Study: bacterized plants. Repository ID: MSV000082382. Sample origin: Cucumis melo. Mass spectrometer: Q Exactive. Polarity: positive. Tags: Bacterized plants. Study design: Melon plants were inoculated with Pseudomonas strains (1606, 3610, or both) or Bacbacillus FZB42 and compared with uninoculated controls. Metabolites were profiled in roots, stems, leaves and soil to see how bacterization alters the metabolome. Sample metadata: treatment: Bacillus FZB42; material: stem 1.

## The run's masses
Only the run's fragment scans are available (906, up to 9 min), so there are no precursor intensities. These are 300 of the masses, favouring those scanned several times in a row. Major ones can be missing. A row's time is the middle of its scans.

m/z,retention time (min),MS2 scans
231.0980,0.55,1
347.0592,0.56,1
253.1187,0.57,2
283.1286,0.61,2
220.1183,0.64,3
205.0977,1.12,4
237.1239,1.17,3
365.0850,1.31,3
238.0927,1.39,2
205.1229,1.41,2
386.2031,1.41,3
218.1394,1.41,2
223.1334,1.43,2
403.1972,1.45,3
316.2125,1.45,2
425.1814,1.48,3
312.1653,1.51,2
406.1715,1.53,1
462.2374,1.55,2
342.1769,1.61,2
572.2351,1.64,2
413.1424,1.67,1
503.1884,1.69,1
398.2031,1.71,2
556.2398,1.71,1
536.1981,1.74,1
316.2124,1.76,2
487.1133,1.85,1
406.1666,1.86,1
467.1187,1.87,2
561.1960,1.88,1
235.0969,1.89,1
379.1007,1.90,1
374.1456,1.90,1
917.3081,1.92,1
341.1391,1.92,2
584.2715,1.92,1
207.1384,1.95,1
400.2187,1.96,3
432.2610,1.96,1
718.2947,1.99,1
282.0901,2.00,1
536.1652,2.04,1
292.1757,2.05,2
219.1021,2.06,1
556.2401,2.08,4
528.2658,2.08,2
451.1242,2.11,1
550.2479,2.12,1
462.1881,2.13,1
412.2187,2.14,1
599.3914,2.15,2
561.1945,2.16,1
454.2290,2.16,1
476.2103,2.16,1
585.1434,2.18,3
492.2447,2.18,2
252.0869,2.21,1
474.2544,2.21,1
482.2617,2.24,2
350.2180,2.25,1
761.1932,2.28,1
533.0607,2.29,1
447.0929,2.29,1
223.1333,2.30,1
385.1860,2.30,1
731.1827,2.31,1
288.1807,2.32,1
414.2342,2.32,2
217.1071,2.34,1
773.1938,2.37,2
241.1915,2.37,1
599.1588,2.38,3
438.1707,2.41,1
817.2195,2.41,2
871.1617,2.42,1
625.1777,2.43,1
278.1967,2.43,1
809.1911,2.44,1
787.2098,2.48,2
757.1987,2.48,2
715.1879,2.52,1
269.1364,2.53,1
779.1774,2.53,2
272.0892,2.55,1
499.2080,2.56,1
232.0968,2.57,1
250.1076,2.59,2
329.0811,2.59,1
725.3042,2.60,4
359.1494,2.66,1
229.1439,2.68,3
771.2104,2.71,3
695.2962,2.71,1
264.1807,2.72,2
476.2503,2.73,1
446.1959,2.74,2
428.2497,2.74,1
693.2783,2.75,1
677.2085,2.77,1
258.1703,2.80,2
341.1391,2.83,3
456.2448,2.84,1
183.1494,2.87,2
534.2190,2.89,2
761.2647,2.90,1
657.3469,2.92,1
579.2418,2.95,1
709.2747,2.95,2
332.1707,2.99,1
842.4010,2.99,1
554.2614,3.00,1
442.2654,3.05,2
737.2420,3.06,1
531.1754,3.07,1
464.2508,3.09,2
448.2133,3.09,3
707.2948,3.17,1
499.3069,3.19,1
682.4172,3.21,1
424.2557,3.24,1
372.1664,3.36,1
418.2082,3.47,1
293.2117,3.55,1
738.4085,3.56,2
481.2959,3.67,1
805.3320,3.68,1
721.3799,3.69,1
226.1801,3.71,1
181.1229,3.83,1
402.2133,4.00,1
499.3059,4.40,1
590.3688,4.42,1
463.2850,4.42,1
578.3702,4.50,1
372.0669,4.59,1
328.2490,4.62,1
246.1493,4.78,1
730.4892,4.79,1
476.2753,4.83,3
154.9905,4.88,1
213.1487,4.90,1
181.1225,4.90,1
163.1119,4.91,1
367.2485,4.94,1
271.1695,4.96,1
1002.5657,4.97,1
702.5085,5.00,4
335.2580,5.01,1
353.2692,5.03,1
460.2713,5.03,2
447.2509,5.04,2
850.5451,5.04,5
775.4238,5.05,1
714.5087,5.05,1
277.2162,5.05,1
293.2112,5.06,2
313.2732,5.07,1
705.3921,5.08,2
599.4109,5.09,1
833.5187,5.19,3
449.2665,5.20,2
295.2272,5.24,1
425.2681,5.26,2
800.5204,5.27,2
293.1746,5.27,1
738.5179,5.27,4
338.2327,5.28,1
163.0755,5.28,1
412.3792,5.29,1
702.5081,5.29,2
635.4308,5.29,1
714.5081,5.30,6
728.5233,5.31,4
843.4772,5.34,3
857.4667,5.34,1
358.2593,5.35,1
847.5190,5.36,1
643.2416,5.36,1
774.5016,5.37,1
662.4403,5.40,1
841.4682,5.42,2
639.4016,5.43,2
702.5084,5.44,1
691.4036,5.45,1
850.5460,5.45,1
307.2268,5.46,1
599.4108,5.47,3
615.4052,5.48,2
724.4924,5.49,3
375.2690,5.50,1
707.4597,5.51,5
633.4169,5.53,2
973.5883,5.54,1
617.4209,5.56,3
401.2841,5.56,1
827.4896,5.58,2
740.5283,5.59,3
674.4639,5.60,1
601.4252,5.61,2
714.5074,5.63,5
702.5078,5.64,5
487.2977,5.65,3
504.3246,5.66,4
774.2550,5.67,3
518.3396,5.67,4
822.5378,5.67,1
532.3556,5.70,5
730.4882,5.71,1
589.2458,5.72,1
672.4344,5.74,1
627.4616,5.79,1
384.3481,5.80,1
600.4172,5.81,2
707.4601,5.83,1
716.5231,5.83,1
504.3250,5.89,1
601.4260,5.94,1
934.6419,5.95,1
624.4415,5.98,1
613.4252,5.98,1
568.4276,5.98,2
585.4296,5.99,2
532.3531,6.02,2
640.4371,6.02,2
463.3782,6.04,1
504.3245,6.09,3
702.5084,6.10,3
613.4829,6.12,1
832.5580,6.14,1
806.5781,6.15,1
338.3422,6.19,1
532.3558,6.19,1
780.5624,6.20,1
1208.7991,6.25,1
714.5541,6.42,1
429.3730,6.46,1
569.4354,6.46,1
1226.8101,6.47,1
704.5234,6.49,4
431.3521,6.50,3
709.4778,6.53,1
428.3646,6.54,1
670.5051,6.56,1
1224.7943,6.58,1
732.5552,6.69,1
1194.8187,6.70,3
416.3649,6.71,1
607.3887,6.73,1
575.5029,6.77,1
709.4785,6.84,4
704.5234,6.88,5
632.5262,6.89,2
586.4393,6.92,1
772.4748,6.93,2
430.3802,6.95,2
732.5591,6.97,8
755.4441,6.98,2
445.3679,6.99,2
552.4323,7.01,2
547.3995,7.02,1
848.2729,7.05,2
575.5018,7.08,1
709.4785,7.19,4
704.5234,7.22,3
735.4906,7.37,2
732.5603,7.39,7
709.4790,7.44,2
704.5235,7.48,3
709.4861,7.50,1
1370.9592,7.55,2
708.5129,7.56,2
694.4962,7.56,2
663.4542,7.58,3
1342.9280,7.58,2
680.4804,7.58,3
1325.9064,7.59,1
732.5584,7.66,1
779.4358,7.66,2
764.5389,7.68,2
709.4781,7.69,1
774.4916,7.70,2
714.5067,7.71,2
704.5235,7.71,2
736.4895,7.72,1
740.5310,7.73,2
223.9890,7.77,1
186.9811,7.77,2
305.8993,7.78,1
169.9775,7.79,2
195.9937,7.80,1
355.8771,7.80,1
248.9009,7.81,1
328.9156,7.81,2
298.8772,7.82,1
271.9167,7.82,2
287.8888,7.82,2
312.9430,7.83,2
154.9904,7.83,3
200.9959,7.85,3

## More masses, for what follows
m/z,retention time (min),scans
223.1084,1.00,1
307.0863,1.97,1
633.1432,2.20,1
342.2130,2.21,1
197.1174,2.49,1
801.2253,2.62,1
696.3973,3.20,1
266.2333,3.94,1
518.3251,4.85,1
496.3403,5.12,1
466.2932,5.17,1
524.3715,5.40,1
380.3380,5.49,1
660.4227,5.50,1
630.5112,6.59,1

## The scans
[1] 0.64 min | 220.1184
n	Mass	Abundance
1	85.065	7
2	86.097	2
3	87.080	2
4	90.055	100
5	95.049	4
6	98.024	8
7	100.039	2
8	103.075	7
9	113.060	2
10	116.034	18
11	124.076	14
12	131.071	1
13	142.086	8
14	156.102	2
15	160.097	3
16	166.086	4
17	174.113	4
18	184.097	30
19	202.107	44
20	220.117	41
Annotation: Assigned product ions: 202.107 C9H16NO4+, 184.097 C9H14NO3+, 90.055 C3H8NO2+. [M+H]+, C9H17NO5, CC(C)(CO)C(O)C(=O)NCCC(=O)O, pantothenic acid [level 2] A positional isomer or stereoisomer could give the same spectrum. Compound class: Organic oxygen compounds > Organooxygen compounds.

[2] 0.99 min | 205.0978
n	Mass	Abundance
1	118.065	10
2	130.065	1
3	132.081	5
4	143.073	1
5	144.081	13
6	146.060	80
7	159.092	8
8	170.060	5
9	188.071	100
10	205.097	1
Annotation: Peaks explained: 188.071 C11H10NO2+, 146.060 C9H8NO+, 144.081 C10H10N+, 118.065 C8H8N+. Level 2: Tryptophan | C11H12N2O2 | [M+H]+ | NC(Cc1c[nH]c2ccccc12)C(=O)O The spectrum does not separate it from O=C(O)CNCc1c[nH]c2ccccc12.

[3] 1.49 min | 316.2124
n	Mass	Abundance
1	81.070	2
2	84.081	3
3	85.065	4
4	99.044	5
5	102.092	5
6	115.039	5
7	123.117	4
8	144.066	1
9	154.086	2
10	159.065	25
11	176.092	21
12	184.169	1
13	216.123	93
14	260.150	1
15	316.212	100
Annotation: Assigned ions: 216.123 C10H18NO4+, 176.092 C7H14NO4+, 159.065 C7H11O4+. Tentatively COC(=O)CCC(=O)OCCN1C(C)(C)CC(O)CC1(C)C (C16H29NO5, [M+H]+).
Chance of each structure for C16H29NO5 [M+H]+:
  COC(=O)CCC(=O)OCCN1C(C)(C)CC(O)CC1(C)C, p=66%
  C=C(CC(=O)OC)OOCCN1C(C)(C)CC(O)CC1(C)C, p=6%
  COC(=O)CCC(=O)OCCN1C(C)(C)CCC(O)C1(C)C, p=3%
  other, p=25%

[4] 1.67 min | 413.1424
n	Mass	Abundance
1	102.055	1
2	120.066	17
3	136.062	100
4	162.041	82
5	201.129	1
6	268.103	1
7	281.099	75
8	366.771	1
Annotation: Marker ions: 136.062 protonated adenine. [M+H]+ of N6-Threonylcarbamoyladenosine (C15H20N6O8); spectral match. CC(O)C(NC(=O)Nc1ncnc2c1ncn2C1OC(CO)C(O)C1O)C(=O)O. (Nucleosides, nucleotides, and analogues > Purine nucleosides)

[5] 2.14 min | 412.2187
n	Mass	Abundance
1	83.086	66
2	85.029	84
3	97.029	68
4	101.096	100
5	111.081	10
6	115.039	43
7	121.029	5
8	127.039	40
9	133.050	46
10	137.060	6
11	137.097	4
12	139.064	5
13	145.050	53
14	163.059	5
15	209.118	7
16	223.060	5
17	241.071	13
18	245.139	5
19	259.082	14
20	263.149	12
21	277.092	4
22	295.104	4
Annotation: Assigned product ions: 101.096 C6H13O+, 97.029 C5H5O2+, 85.029 C4H5O2+. [M+NH4]+ of C17H30O10; probably 3-Hexenylvicianoside, CCC=CCCOC1OC(COC2OCC(O)C(O)C2O)C(O)C(O)C1O or a near isomer. Likely class: Fatty Acyls.
Chance of each structure for C17H30O10 [M+NH4]+:
  3-Hexenylvicianoside, CCC=CCCOC1OC(COC2OCC(O)C(O)C2O)C(O)C(O)C1O, p=39%
  CCC=CCCOC1OC(COC2OC(CO)C(O)C2O)C(O)C(O)C1O, p=9%
  CCC=CCCOC1OC(COC2OCC(O)(CO)C2O)C(O)C(O)C1O, p=4%
  other, p=48%

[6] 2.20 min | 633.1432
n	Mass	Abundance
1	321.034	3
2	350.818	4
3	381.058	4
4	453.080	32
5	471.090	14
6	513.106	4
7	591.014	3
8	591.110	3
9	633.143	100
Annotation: Precursor loses C6H10O5 to 471.090, C6H12O6 to 453.080. Fragments: 471.090 C21H20NaO11+, 453.080 C21H18NaO10+, 381.058 C18H14NaO8+. [M+Na]+ of C27H30O16; a weak lead is Lutonarin, O=c1cc(-c2ccc(O)c(O)c2)oc2cc(OC3OC(CO)C(O)C(O)C3O)c(C3OC(CO)C(O)C(O)C3O)c(O)c12 or something close to it. Likely class: Flavonoids.
Chance of each structure for C27H30O16 [M+Na]+:
  Lutonarin, O=c1cc(-c2ccc(O)c(O)c2)oc2cc(OC3OC(CO)C(O)C(O)C3O)c(C3OC(CO)C(O)C(O)C3O)c(O)c12, p=19%
  Meloside L, O=c1cc(-c2ccc(O)c(O)c2)oc2cc(O)c(C3OC(CO)C(O)C(O)C3OC3OC(CO)C(O)C(O)C3O)c(O)c12, p=6%
  2''-O-Galactopyranosylorientin, O=c1cc(-c2ccc(O)c(O)c2)oc2c(C3OC(CO)C(O)C(O)C3OC3OC(CO)C(O)C(O)C3O)c(O)cc(O)c12, p=4%
  other, p=71%

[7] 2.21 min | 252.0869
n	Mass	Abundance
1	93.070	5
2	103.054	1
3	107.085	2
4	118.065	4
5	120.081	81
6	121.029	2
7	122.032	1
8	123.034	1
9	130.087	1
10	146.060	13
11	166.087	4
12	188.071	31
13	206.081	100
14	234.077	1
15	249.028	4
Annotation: Precursor loses CH2O2 to 206.081, CH2O2 + H2O to 188.071. Peaks explained: 206.081 C11H12NO3+, 120.081 C8H10N+. Likely n-carboxyacetyl-d-phenylalanine, O=C(O)CC(=O)NC(Cc1ccccc1)C(=O)O (C12H13NO5, [M+H]+). Likely class: Carboxylic acids and derivatives.
Chance of each structure for C12H13NO5 [M+H]+:
  n-carboxyacetyl-d-phenylalanine, O=C(O)CC(=O)NC(Cc1ccccc1)C(=O)O, p=75%
  other, p=25%

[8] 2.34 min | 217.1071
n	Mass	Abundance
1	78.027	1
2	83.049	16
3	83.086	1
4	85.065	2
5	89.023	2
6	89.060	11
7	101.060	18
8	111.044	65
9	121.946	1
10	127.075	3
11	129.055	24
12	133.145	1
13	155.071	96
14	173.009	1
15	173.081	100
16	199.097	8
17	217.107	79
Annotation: Assigned ions: 173.081 C8H13O4+, 155.071 C8H11O3+. Tentatively Lactone G (AA-DEG), O=C1CCCCC(=O)OCCOCCO1 (C10H16O5, [M+H]+).
Chance of each structure for C10H16O5 [M+H]+:
  Lactone G (AA-DEG), O=C1CCCCC(=O)OCCOCCO1, p=62%
  other, p=38%

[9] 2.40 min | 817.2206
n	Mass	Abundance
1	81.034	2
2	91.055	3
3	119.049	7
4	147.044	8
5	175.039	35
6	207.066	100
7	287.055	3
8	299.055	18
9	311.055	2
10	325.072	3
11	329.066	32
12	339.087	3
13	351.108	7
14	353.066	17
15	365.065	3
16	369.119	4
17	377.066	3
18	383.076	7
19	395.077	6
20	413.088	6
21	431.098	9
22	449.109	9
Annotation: Assigned product ions: 431.098 C21H19O10+, 353.066 C19H13O7+, 329.066 C17H13O7+, 299.055 C16H11O6+, 207.066 C11H11O4+, 175.039 C10H7O3+. [M+H]+ of C38H40O20; a weak lead is 7-O-(6-sinapoylglucosyl)isoorientin, COc1cc(C=CC(=O)OCC2OC(Oc3cc4oc(-c5ccc(O)c(O)c5)cc(=O)c4c(O)c3C3OC(CO)C(O)C(O)C3O)C(O)C(O)C2O)cc(OC)c1O or something close to it. Likely class: Flavonoids.
Chance of each structure for C38H40O20 [M+H]+:
  7-O-(6-sinapoylglucosyl)isoorientin, COc1cc(C=CC(=O)OCC2OC(Oc3cc4oc(-c5ccc(O)c(O)c5)cc(=O)c4c(O)c3C3OC(CO)C(O)C(O)C3O)C(O)C(O)C2O)cc(OC)c1O, p=27%
  other, p=73%

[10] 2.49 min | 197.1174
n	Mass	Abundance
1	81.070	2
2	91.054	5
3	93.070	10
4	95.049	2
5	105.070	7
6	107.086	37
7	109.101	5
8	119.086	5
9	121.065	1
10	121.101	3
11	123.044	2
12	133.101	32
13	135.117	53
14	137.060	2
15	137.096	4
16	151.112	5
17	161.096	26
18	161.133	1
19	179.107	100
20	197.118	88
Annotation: Level 2: Loliolide | C11H16O3 | [M+H]+ | CC1(C)CC(O)CC2(C)OC(=O)C=C12. Compound class: Organoheterocyclic compounds > Benzofurans.

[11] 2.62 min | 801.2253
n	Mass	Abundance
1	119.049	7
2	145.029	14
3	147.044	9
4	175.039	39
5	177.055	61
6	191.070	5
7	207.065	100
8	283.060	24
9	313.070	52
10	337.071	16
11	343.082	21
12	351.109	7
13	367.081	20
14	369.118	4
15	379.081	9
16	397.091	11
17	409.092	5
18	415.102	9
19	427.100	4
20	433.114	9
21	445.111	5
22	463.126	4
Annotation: Peaks explained: 313.070 C17H13O6+, 207.065 C11H11O4+, 177.055 C10H9O3+. [M+H]+ of C38H40O19; a weak lead is 6'''-O-Sinapoylsaponarin, COc1cc(C=CC(=O)OCC2OC(Oc3cc4oc(-c5ccc(O)cc5)cc(=O)c4c(O)c3C3OC(CO)C(O)C(O)C3O)C(O)C(O)C2O)cc(OC)c1O or something close to it. Likely class: Flavonoids.
Chance of each structure for C38H40O19 [M+H]+:
  6'''-O-Sinapoylsaponarin, COc1cc(C=CC(=O)OCC2OC(Oc3cc4oc(-c5ccc(O)cc5)cc(=O)c4c(O)c3C3OC(CO)C(O)C(O)C3O)C(O)C(O)C2O)cc(OC)c1O, p=15%
  2''-O-(6-sinapoylglucosyl)isovitexin, COc1cc(C=CC(=O)OCC2OC(OC3C(c4c(O)cc5oc(-c6ccc(O)cc6)cc(=O)c5c4O)OC(CO)C(O)C3O)C(O)C(O)C2O)cc(OC)c1O, p=9%
  other, p=76%

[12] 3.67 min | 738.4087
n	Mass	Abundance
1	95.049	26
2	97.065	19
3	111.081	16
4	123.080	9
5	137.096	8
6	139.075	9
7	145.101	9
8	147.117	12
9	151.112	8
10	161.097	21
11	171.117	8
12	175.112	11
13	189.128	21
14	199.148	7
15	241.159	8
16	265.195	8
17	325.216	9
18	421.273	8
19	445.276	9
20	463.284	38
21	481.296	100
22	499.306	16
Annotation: Assigned product ions: 481.296 C30H41O5+, 189.128 C13H17O+, 95.049 C6H7O+. [M+NH4]+, C38H56O13, CC(=O)OC(C)(C)C=CC(=O)C(C)(O)C1C(O)CC2(C)C3CC=C4C(CC(OC5OC(CO)C(O)C(O)C5O)C(=O)C4(C)C)C3(C)C(=O)CC12C, Cucurbitacin B 2-O-beta-D-glucoside [level 2] No standard was run, so an isomer is possible. (Lipids and lipid-like molecules / Steroids and steroid derivatives)

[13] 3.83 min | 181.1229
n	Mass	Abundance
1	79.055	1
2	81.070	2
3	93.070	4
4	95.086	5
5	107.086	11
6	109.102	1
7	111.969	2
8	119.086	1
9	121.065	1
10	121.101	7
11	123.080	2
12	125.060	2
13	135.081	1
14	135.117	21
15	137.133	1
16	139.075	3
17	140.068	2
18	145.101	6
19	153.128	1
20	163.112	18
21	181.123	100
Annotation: The precursor loses H2O (water) to 163.112, H4O2 (two waters) to 145.101, CH2O2 (formic acid (or H2O + CO)) to 135.117. Level 2: Dihydroactinidiolide | C11H16O2 | [M+H]+ | CC1(C)CCCC2(C)OC(=O)C=C12. Class: Organoheterocyclic compounds / Benzofurans.

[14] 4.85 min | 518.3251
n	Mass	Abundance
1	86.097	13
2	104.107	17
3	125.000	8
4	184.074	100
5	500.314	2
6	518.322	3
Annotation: Fragment formulas: 184.074 C5H15NO4P+, 104.107 C5H14NO+. Level 3: LPC 18:3 | C26H48NO7P | [M+H]+. The chain is known only by its carbons and double bonds.

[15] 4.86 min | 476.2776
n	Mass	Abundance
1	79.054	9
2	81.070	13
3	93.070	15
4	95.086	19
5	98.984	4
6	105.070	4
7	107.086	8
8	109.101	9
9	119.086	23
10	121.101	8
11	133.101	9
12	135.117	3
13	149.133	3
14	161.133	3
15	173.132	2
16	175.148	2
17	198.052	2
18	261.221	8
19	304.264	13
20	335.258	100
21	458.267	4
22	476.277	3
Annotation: Fragments are those of a lysophosphatidylethanolamine. Mass fits LPE 18:3, C23H42NO7P, as [M+H]+. Double-bond position and branching are not determined.

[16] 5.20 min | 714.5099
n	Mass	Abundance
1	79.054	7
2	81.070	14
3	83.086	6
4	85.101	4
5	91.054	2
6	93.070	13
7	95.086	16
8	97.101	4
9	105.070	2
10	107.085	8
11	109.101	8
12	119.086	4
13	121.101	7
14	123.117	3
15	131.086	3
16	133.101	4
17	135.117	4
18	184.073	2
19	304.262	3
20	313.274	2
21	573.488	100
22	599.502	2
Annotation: Assigned ions: 573.488 C37H65O4+, 95.086 C7H11+. Level 3: PE 34:3 | C39H72NO8P | [M+H]+.

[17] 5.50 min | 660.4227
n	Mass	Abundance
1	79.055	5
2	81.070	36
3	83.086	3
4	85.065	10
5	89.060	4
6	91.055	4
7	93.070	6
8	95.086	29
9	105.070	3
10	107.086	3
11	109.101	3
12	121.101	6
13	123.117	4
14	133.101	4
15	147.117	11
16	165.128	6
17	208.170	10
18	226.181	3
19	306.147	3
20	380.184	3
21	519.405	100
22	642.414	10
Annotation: Precursor loses C2H8NO4P to 519.405. A weak lead: PE 27:0;O, C32H64NO9P, [M+Na]+. Another ion of the same compound would help confirm this.

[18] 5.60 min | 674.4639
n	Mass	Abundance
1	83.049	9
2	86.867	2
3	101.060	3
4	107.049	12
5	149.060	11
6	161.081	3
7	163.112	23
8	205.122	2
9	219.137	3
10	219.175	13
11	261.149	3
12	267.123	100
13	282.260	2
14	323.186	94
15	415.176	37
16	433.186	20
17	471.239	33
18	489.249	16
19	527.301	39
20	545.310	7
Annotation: Fragment formulas: 433.186 C23H29O8+, 323.186 C18H27O5+, 267.123 C14H19O5+, 163.112 C11H15O+. Likely CC(C)(C)c1cc(CCC(=O)OCC(CO)(CO)COC(=O)CCc2cc(C(C)(C)C)c(O)c(C(C)(C)C)c2)cc(C(C)(C)C)c1O (C39H60O8, [M+NH4]+). Likely class: Benzene and substituted derivatives.
Chance of each structure for C39H60O8 [M+NH4]+:
  CC(C)(C)c1cc(CCC(=O)OCC(CO)(CO)COC(=O)CCc2cc(C(C)(C)C)c(O)c(C(C)(C)C)c2)cc(C(C)(C)C)c1O, p=77%
  other, p=23%

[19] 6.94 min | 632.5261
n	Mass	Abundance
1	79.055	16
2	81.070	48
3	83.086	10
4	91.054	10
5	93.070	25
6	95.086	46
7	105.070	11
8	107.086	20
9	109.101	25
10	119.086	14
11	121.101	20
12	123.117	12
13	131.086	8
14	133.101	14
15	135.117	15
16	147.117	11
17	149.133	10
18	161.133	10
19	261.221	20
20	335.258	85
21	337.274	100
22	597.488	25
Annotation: Peaks explained: 337.274 C21H37O3+, 335.258 C21H35O3+, 95.086 C7H11+, 81.070 C6H9+. Level 3: DG 18:2_18:3 | C39H66O5 | [M+NH4]+. Chain lengths come from the fragments; sn-positions and double-bond positions are open.

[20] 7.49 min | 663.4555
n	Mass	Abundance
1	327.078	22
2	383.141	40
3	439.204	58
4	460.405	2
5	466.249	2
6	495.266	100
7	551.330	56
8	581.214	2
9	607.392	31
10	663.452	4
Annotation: Assigned ions: 495.266 C30H40O4P+, 439.204 C26H32O4P+. Level 2: Tris(2,4-di-tert-butylphenyl)phosphate | C42H63O4P | [M+H]+ | c1(C(C)(C)C)ccc(OP(=O)(Oc2ccc(C(C)(C)C)cc2C(C)(C)C)Oc2ccc(C(C)(C)C)cc2C(C)(C)C)c(C(C)(C)C)c1. Class: Organic acids and derivatives > Organic phosphoric acids and derivatives.

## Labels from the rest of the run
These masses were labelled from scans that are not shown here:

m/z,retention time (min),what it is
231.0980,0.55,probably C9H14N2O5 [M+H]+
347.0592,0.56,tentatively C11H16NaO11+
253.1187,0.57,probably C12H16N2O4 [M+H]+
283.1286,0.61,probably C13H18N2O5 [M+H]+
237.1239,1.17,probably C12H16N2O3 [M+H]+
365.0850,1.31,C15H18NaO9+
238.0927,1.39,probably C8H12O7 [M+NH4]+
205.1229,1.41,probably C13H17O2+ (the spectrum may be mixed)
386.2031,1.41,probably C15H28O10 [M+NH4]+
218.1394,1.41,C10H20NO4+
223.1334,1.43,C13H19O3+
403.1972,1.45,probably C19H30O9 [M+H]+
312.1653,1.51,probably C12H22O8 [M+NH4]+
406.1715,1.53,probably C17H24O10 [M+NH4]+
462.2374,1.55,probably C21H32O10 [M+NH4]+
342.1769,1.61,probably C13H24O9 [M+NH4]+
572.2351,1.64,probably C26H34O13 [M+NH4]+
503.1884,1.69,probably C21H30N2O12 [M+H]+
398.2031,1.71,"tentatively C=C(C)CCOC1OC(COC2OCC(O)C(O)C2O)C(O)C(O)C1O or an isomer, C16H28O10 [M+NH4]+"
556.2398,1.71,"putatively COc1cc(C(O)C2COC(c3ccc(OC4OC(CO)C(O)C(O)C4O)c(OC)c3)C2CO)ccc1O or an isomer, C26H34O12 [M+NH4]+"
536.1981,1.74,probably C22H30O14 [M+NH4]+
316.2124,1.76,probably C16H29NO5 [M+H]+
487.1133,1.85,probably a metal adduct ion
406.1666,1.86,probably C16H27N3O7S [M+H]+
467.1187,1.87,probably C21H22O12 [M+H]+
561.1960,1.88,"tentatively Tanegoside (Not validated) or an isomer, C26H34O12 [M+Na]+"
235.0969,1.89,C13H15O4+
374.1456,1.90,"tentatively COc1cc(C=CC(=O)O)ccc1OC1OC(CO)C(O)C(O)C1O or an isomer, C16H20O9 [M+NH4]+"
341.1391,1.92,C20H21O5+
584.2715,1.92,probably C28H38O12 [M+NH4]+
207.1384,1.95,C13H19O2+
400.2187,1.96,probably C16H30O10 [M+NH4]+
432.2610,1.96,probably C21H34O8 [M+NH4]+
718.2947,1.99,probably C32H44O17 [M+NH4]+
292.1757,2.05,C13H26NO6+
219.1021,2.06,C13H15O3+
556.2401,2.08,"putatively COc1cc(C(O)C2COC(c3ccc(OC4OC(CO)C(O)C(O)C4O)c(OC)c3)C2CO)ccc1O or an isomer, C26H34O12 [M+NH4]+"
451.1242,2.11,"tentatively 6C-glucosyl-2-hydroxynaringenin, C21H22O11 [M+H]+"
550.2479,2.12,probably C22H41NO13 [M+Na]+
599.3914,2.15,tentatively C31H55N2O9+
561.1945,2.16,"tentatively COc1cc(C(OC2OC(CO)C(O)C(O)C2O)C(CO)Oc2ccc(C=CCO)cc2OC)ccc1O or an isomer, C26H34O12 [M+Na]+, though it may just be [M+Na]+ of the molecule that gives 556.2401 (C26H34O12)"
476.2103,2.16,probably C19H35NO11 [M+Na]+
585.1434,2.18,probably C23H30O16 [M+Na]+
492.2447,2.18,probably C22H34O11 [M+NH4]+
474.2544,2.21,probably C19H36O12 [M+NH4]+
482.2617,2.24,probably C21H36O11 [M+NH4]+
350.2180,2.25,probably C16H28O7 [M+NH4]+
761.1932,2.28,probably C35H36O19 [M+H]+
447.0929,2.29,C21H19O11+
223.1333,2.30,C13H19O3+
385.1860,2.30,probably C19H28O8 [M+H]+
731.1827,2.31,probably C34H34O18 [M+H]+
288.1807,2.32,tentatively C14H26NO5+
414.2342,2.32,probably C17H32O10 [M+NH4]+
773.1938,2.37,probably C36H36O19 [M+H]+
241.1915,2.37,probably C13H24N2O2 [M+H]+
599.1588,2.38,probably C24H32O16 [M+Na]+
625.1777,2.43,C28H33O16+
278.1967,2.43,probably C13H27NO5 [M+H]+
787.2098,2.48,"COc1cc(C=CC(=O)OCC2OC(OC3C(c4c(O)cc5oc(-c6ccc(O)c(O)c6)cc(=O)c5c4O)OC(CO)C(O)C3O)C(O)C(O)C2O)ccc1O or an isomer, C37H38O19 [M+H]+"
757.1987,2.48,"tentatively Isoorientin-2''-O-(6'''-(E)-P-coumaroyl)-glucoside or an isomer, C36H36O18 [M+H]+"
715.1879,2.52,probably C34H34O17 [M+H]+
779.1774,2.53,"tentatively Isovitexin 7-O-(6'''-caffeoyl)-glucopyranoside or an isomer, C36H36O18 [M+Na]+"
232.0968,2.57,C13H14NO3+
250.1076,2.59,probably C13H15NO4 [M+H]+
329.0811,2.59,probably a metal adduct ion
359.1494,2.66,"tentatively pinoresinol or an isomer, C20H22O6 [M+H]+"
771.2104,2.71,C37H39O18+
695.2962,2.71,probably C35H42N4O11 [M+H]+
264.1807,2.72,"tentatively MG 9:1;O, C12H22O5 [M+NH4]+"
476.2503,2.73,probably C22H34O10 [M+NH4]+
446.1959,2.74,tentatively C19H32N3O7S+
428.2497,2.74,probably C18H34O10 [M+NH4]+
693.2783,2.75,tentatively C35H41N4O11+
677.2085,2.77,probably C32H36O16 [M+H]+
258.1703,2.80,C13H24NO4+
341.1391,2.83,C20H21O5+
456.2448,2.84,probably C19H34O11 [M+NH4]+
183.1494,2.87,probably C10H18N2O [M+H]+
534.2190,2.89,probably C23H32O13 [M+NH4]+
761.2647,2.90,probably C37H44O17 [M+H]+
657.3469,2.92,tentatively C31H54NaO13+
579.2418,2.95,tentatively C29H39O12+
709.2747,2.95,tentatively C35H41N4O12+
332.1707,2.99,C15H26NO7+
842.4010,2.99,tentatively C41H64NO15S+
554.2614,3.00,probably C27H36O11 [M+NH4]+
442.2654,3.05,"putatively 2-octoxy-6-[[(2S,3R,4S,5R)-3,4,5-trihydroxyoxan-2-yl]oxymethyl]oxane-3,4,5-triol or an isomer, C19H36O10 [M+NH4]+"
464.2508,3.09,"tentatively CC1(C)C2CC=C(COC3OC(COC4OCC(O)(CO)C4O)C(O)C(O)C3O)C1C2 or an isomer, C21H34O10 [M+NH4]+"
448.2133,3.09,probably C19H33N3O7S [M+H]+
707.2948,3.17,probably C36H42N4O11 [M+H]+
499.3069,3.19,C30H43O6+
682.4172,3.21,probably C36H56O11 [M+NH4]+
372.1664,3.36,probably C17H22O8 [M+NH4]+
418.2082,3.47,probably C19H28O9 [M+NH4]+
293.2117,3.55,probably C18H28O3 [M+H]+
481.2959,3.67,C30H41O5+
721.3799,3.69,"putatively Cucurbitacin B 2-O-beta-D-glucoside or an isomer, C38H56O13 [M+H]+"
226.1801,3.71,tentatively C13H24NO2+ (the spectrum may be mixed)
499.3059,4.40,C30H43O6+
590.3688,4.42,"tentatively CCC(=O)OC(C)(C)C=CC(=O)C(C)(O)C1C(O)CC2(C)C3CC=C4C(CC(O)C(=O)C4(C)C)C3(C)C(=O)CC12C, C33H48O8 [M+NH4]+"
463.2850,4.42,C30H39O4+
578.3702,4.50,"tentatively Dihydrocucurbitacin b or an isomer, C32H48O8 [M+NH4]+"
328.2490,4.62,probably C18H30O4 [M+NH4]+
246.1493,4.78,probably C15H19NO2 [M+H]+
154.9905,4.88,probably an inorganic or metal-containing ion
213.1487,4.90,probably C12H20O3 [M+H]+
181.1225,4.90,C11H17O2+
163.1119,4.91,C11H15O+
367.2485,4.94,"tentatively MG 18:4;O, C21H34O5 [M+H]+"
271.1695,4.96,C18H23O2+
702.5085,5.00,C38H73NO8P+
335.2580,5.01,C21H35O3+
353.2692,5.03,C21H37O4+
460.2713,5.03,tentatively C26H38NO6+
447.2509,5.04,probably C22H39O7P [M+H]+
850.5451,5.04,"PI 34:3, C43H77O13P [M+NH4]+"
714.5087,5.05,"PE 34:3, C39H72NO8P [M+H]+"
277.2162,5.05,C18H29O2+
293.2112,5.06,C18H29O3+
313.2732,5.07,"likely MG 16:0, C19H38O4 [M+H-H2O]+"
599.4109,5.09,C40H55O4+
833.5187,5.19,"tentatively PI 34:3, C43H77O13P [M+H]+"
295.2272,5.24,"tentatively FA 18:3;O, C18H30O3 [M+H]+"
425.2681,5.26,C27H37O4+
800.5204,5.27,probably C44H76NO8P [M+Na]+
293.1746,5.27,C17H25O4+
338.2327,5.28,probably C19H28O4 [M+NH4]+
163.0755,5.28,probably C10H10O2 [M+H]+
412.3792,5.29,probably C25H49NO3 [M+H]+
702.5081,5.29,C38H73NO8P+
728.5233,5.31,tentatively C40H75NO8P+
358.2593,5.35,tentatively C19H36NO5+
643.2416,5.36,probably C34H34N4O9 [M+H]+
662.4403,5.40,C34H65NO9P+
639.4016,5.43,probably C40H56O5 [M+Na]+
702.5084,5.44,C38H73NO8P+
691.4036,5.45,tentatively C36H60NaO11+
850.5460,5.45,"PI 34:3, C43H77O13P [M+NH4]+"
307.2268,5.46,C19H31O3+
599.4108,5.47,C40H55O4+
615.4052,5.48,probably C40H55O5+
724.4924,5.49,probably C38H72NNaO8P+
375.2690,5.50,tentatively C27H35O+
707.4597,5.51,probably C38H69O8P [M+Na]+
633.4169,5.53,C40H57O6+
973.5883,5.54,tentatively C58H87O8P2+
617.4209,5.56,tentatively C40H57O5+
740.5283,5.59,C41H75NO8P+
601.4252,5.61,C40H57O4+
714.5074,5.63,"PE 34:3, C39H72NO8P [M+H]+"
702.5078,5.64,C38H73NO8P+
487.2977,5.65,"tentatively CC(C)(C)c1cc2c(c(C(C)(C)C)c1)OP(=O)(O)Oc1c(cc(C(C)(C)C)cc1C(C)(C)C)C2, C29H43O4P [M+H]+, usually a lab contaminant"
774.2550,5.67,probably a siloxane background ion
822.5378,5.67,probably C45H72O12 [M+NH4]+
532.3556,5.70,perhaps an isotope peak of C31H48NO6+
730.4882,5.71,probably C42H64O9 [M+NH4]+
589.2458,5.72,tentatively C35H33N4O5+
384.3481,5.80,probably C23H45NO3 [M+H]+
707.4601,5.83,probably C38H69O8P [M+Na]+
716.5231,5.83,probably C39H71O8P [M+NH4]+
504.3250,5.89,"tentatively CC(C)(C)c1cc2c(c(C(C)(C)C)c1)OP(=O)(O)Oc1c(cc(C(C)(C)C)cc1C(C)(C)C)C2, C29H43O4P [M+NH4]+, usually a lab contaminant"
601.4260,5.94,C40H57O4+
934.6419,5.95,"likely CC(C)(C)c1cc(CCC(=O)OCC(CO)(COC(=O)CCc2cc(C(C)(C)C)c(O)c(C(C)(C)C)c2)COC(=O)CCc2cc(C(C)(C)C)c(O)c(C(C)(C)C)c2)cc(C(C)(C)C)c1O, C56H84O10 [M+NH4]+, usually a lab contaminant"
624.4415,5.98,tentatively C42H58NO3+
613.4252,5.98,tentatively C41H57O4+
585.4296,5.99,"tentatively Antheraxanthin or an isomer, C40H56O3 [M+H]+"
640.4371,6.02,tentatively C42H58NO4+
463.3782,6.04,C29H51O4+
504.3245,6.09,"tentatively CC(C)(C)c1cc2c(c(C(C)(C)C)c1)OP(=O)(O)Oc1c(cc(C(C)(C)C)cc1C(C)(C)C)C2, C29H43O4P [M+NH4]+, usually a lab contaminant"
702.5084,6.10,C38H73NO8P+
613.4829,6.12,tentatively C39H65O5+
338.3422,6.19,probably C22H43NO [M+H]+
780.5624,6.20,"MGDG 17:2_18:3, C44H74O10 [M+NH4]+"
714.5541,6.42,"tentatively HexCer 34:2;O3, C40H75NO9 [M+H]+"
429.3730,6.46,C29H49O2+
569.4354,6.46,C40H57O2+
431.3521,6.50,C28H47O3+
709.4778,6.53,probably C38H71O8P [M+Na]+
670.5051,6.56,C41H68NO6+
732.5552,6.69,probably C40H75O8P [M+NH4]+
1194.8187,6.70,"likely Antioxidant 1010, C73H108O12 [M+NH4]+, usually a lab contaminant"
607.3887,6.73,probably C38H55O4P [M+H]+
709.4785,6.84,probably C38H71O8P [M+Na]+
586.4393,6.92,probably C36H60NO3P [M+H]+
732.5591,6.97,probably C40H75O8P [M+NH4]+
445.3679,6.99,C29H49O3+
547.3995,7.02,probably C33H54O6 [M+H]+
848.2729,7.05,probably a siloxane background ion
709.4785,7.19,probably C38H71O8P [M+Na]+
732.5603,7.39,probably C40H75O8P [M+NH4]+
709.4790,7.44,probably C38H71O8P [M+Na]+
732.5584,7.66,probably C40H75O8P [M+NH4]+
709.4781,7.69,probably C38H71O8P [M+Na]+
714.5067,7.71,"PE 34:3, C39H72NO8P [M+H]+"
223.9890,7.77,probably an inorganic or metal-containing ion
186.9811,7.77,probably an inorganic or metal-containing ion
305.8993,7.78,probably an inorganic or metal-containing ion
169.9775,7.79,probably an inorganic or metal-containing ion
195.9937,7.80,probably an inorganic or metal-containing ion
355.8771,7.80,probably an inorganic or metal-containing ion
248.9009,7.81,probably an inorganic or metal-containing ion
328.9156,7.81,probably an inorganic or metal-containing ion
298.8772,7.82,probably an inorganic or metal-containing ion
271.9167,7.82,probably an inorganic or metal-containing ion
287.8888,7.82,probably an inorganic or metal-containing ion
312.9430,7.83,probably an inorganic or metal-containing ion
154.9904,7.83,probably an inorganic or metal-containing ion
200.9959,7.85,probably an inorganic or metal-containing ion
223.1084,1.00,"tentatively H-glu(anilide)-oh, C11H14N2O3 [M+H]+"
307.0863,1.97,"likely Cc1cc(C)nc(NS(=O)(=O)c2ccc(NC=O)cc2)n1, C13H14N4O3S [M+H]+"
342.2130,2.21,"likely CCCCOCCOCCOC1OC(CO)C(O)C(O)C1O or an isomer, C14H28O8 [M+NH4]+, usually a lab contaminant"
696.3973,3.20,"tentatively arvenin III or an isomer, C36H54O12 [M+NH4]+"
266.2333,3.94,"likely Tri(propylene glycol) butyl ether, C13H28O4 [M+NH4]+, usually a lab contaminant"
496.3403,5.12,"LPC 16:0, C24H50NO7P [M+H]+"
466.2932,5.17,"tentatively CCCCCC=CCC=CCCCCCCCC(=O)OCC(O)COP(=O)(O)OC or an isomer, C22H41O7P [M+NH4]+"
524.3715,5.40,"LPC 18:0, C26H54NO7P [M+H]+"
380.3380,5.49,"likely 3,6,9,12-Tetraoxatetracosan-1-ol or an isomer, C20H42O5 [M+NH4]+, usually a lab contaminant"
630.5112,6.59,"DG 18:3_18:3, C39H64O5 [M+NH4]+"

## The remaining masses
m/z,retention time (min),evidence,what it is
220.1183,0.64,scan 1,"putatively pantothenic acid, C9H17NO5 [M+H]+"
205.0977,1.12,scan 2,"putatively Tryptophan or an isomer, C11H12N2O2 [M+H]+"
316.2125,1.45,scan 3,"tentatively COC(=O)CCC(=O)OCCN1C(C)(C)CC(O)CC1(C)C, C16H29NO5 [M+H]+, usually a lab contaminant"
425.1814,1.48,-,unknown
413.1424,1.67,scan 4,"putatively N6-Threonylcarbamoyladenosine, C15H20N6O8 [M+H]+"
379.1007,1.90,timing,probably [M+Na]+ of the molecule that gives 374.1456 (tentatively COc1cc(C=CC(=O)O)ccc1OC1OC(CO)C(O)C(O)C1O or an isomer)
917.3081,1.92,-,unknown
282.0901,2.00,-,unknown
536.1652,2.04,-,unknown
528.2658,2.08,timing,probably [M+H]+ of the molecule that gives 550.2479 (C22H41NO13)
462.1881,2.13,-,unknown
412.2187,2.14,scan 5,"likely 3-Hexenylvicianoside or an isomer, C17H30O10 [M+NH4]+"
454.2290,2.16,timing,probably [M+H]+ of the molecule that gives 476.2103 (C19H35NO11)
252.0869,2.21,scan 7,"likely n-carboxyacetyl-d-phenylalanine, C12H13NO5 [M+H]+"
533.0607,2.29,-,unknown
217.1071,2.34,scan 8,"tentatively Lactone G (AA-DEG), C10H16O5 [M+H]+, usually a lab contaminant"
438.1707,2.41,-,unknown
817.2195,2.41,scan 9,"tentatively 7-O-(6-sinapoylglucosyl)isoorientin or an isomer, C38H40O20 [M+H]+"
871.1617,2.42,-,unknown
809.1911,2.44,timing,probably [M+Na]+ of the molecule that gives 787.2098 (C37H38O19)
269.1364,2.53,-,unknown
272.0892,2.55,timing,probably [M+Na]+ of the molecule that gives 250.1076 (C13H15NO4)
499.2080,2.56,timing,probably [2M+H]+ of the molecule that gives 250.1076 (C13H15NO4)
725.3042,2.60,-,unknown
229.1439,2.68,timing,probably [M+H-H2O]+ of the molecule that gives 264.1807 (tentatively MG 9:1;O)
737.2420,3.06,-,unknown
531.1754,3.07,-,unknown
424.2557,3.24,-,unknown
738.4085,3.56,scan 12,"putatively Cucurbitacin B 2-O-beta-D-glucoside or an isomer, C38H56O13 [M+NH4]+"
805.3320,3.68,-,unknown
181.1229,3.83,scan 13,"putatively Dihydroactinidiolide, C11H16O2 [M+H]+"
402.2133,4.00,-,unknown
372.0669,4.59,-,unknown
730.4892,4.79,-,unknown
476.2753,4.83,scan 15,"LPE 18:3, C23H42NO7P [M+H]+"
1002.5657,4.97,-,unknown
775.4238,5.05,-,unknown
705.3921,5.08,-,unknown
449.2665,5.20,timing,probably [M+H]+ of the molecule that gives 466.2932 (tentatively CCCCCC=CCC=CCCCCCCCC(=O)OCC(O)COP(=O)(O)OC or an isomer)
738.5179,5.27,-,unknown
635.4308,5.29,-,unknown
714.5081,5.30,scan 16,"PE 34:3, C39H72NO8P [M+H]+"
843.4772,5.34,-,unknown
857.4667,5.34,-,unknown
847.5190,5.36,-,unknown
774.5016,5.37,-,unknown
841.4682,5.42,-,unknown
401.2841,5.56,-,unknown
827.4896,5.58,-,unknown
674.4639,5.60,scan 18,"likely CC(C)(C)c1cc(CCC(=O)OCC(CO)(CO)COC(=O)CCc2cc(C(C)(C)C)c(O)c(C(C)(C)C)c2)cc(C(C)(C)C)c1O, C39H60O8 [M+NH4]+, usually a lab contaminant"
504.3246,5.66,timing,"probably [M+NH4]+ of the molecule that gives 487.2977 (C29H43O4P), usually a lab contaminant"
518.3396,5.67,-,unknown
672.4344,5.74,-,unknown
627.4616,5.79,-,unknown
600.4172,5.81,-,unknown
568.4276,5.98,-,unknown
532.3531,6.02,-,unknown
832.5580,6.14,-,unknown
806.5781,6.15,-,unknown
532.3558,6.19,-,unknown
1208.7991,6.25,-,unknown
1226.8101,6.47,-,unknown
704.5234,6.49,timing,probably [M+NH4]+ of the molecule that gives 709.4778 (C38H71O8P)
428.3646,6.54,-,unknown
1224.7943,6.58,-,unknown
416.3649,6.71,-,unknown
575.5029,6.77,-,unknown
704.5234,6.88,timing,probably [M+NH4]+ of the molecule that gives 709.4785 (C38H71O8P)
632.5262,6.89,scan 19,"DG 18:2_18:3, C39H66O5 [M+NH4]+"
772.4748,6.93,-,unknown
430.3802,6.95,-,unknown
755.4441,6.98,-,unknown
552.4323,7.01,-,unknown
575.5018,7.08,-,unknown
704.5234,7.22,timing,probably [M+NH4]+ of the molecule that gives 709.4785 (C38H71O8P)
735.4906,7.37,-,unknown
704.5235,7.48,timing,probably [M+NH4]+ of the molecule that gives 709.4790 (C38H71O8P)
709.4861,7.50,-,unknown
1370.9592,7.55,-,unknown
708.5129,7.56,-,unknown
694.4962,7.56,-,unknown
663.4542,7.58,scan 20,"putatively Tris(2,4-di-tert-butylphenyl)phosphate, C42H63O4P [M+H]+, usually a lab contaminant"
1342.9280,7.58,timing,"probably [2M+NH4]+ of the molecule that gives 663.4542 (putatively Tris(2,4-di-tert-butylphenyl)phosphate), usually a lab contaminant"
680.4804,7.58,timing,"probably [M+NH4]+ of the molecule that gives 663.4542 (putatively Tris(2,4-di-tert-butylphenyl)phosphate), usually a lab contaminant"
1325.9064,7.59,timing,"probably [2M+H]+ of the molecule that gives 663.4542 (putatively Tris(2,4-di-tert-butylphenyl)phosphate), usually a lab contaminant"
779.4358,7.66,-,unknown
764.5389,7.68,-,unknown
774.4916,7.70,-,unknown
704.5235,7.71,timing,probably [M+NH4]+ of the molecule that gives 709.4781 (C38H71O8P)
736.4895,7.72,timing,probably [M+Na]+ of the molecule that gives 714.5067 (PE 34:3)
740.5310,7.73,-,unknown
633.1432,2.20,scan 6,"tentatively Lutonarin or an isomer, C27H30O16 [M+Na]+"
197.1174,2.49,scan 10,"putatively Loliolide, C11H16O3 [M+H]+"
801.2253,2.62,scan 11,"tentatively 6'''-O-Sinapoylsaponarin or an isomer, C38H40O19 [M+H]+"
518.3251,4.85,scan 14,"LPC 18:3, C26H48NO7P [M+H]+"
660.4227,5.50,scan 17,"tentatively PE 27:0;O, C32H64NO9P [M+Na]+"

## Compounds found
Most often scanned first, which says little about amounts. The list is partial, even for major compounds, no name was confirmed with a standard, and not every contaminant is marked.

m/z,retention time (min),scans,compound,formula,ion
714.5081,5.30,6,PE 34:3,C39H72NO8P,[M+H]+
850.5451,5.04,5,PI 34:3,C43H77O13P,[M+NH4]+
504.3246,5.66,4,"tentatively CC(C)(C)c1cc2c(c(C(C)(C)C)c1)OP(=O)(O)Oc1c(cc(C(C)(C)C)cc1C(C)(C)C)C2, usually a lab contaminant",C29H43O4P,probably [M+NH4]+
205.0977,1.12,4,putatively Tryptophan or an isomer,C11H12N2O2,[M+H]+
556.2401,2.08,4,putatively COc1cc(C(O)C2COC(c3ccc(OC4OC(CO)C(O)C(O)C4O)c(OC)c3)C2CO)ccc1O or an isomer,C26H34O12,[M+NH4]+
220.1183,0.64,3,putatively pantothenic acid,C9H17NO5,[M+H]+
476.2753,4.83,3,LPE 18:3,C23H42NO7P,[M+H]+
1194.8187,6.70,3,"likely Antioxidant 1010, usually a lab contaminant",C73H108O12,[M+NH4]+
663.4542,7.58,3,"putatively Tris(2,4-di-tert-butylphenyl)phosphate, usually a lab contaminant",C42H63O4P,[M+H]+
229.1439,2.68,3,tentatively MG 9:1;O,C12H22O5,probably [M+H-H2O]+
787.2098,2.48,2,COc1cc(C=CC(=O)OCC2OC(OC3C(c4c(O)cc5oc(-c6ccc(O)c(O)c6)cc(=O)c5c4O)OC(CO)C(O)C3O)C(O)C(O)C2O)ccc1O or an isomer,C37H38O19,[M+H]+
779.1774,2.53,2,tentatively Isovitexin 7-O-(6'''-caffeoyl)-glucopyranoside or an isomer,C36H36O18,[M+Na]+
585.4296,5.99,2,tentatively Antheraxanthin or an isomer,C40H56O3,[M+H]+
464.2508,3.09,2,tentatively CC1(C)C2CC=C(COC3OC(COC4OCC(O)(CO)C4O)C(O)C(O)C3O)C1C2 or an isomer,C21H34O10,[M+NH4]+
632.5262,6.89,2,DG 18:2_18:3,C39H66O5,[M+NH4]+
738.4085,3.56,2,putatively Cucurbitacin B 2-O-beta-D-glucoside or an isomer,C38H56O13,[M+NH4]+
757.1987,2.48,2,tentatively Isoorientin-2''-O-(6'''-(E)-P-coumaroyl)-glucoside or an isomer,C36H36O18,[M+H]+
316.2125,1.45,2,"tentatively COC(=O)CCC(=O)OCCN1C(C)(C)CC(O)CC1(C)C, usually a lab contaminant",C16H29NO5,[M+H]+
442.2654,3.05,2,"putatively 2-octoxy-6-[[(2S,3R,4S,5R)-3,4,5-trihydroxyoxan-2-yl]oxymethyl]oxane-3,4,5-triol or an isomer",C19H36O10,[M+NH4]+
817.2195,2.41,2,tentatively 7-O-(6-sinapoylglucosyl)isoorientin or an isomer,C38H40O20,[M+H]+
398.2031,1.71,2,tentatively C=C(C)CCOC1OC(COC2OCC(O)C(O)C2O)C(O)C(O)C1O or an isomer,C16H28O10,[M+NH4]+
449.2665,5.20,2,tentatively CCCCCC=CCC=CCCCCCCCC(=O)OCC(O)COP(=O)(O)OC or an isomer,C22H41O7P,probably [M+H]+
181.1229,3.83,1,putatively Dihydroactinidiolide,C11H16O2,[M+H]+
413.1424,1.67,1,putatively N6-Threonylcarbamoyladenosine,C15H20N6O8,[M+H]+
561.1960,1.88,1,tentatively Tanegoside (Not validated) or an isomer,C26H34O12,[M+Na]+
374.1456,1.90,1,tentatively COc1cc(C=CC(=O)O)ccc1OC1OC(CO)C(O)C(O)C1O or an isomer,C16H20O9,[M+NH4]+
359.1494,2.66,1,tentatively pinoresinol or an isomer,C20H22O6,[M+H]+
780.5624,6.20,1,MGDG 17:2_18:3,C44H74O10,[M+NH4]+
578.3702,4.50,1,tentatively Dihydrocucurbitacin b or an isomer,C32H48O8,[M+NH4]+
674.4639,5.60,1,"likely CC(C)(C)c1cc(CCC(=O)OCC(CO)(CO)COC(=O)CCc2cc(C(C)(C)C)c(O)c(C(C)(C)C)c2)cc(C(C)(C)C)c1O, usually a lab contaminant",C39H60O8,[M+NH4]+
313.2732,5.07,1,likely MG 16:0,C19H38O4,[M+H-H2O]+
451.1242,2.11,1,tentatively 6C-glucosyl-2-hydroxynaringenin,C21H22O11,[M+H]+
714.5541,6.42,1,tentatively HexCer 34:2;O3,C40H75NO9,[M+H]+
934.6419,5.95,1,"likely CC(C)(C)c1cc(CCC(=O)OCC(CO)(COC(=O)CCc2cc(C(C)(C)C)c(O)c(C(C)(C)C)c2)COC(=O)CCc2cc(C(C)(C)C)c(O)c(C(C)(C)C)c2)cc(C(C)(C)C)c1O, usually a lab contaminant",C56H84O10,[M+NH4]+
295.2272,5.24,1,tentatively FA 18:3;O,C18H30O3,[M+H]+
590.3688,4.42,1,tentatively CCC(=O)OC(C)(C)C=CC(=O)C(C)(O)C1C(O)CC2(C)C3CC=C4C(CC(O)C(=O)C4(C)C)C3(C)C(=O)CC12C,C33H48O8,[M+NH4]+
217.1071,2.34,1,"tentatively Lactone G (AA-DEG), usually a lab contaminant",C10H16O5,[M+H]+
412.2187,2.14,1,likely 3-Hexenylvicianoside or an isomer,C17H30O10,[M+NH4]+
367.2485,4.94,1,tentatively MG 18:4;O,C21H34O5,[M+H]+
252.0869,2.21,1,likely n-carboxyacetyl-d-phenylalanine,C12H13NO5,[M+H]+
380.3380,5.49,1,"likely 3,6,9,12-Tetraoxatetracosan-1-ol or an isomer, usually a lab contaminant",C20H42O5,[M+NH4]+
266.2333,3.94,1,"likely Tri(propylene glycol) butyl ether, usually a lab contaminant",C13H28O4,[M+NH4]+
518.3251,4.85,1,LPC 18:3,C26H48NO7P,[M+H]+
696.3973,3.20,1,tentatively arvenin III or an isomer,C36H54O12,[M+NH4]+
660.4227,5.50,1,tentatively PE 27:0;O,C32H64NO9P,[M+Na]+
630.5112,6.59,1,DG 18:3_18:3,C39H64O5,[M+NH4]+
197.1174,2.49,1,putatively Loliolide,C11H16O3,[M+H]+
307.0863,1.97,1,likely Cc1cc(C)nc(NS(=O)(=O)c2ccc(NC=O)cc2)n1,C13H14N4O3S,[M+H]+
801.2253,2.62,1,tentatively 6'''-O-Sinapoylsaponarin or an isomer,C38H40O19,[M+H]+
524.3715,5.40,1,LPC 18:0,C26H54NO7P,[M+H]+
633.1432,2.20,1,tentatively Lutonarin or an isomer,C27H30O16,[M+Na]+
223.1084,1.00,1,tentatively H-glu(anilide)-oh,C11H14N2O3,[M+H]+
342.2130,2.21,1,"likely CCCCOCCOCCOC1OC(CO)C(O)C(O)C1O or an isomer, usually a lab contaminant",C14H28O8,[M+NH4]+
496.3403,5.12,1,LPC 16:0,C24H50NO7P,[M+H]+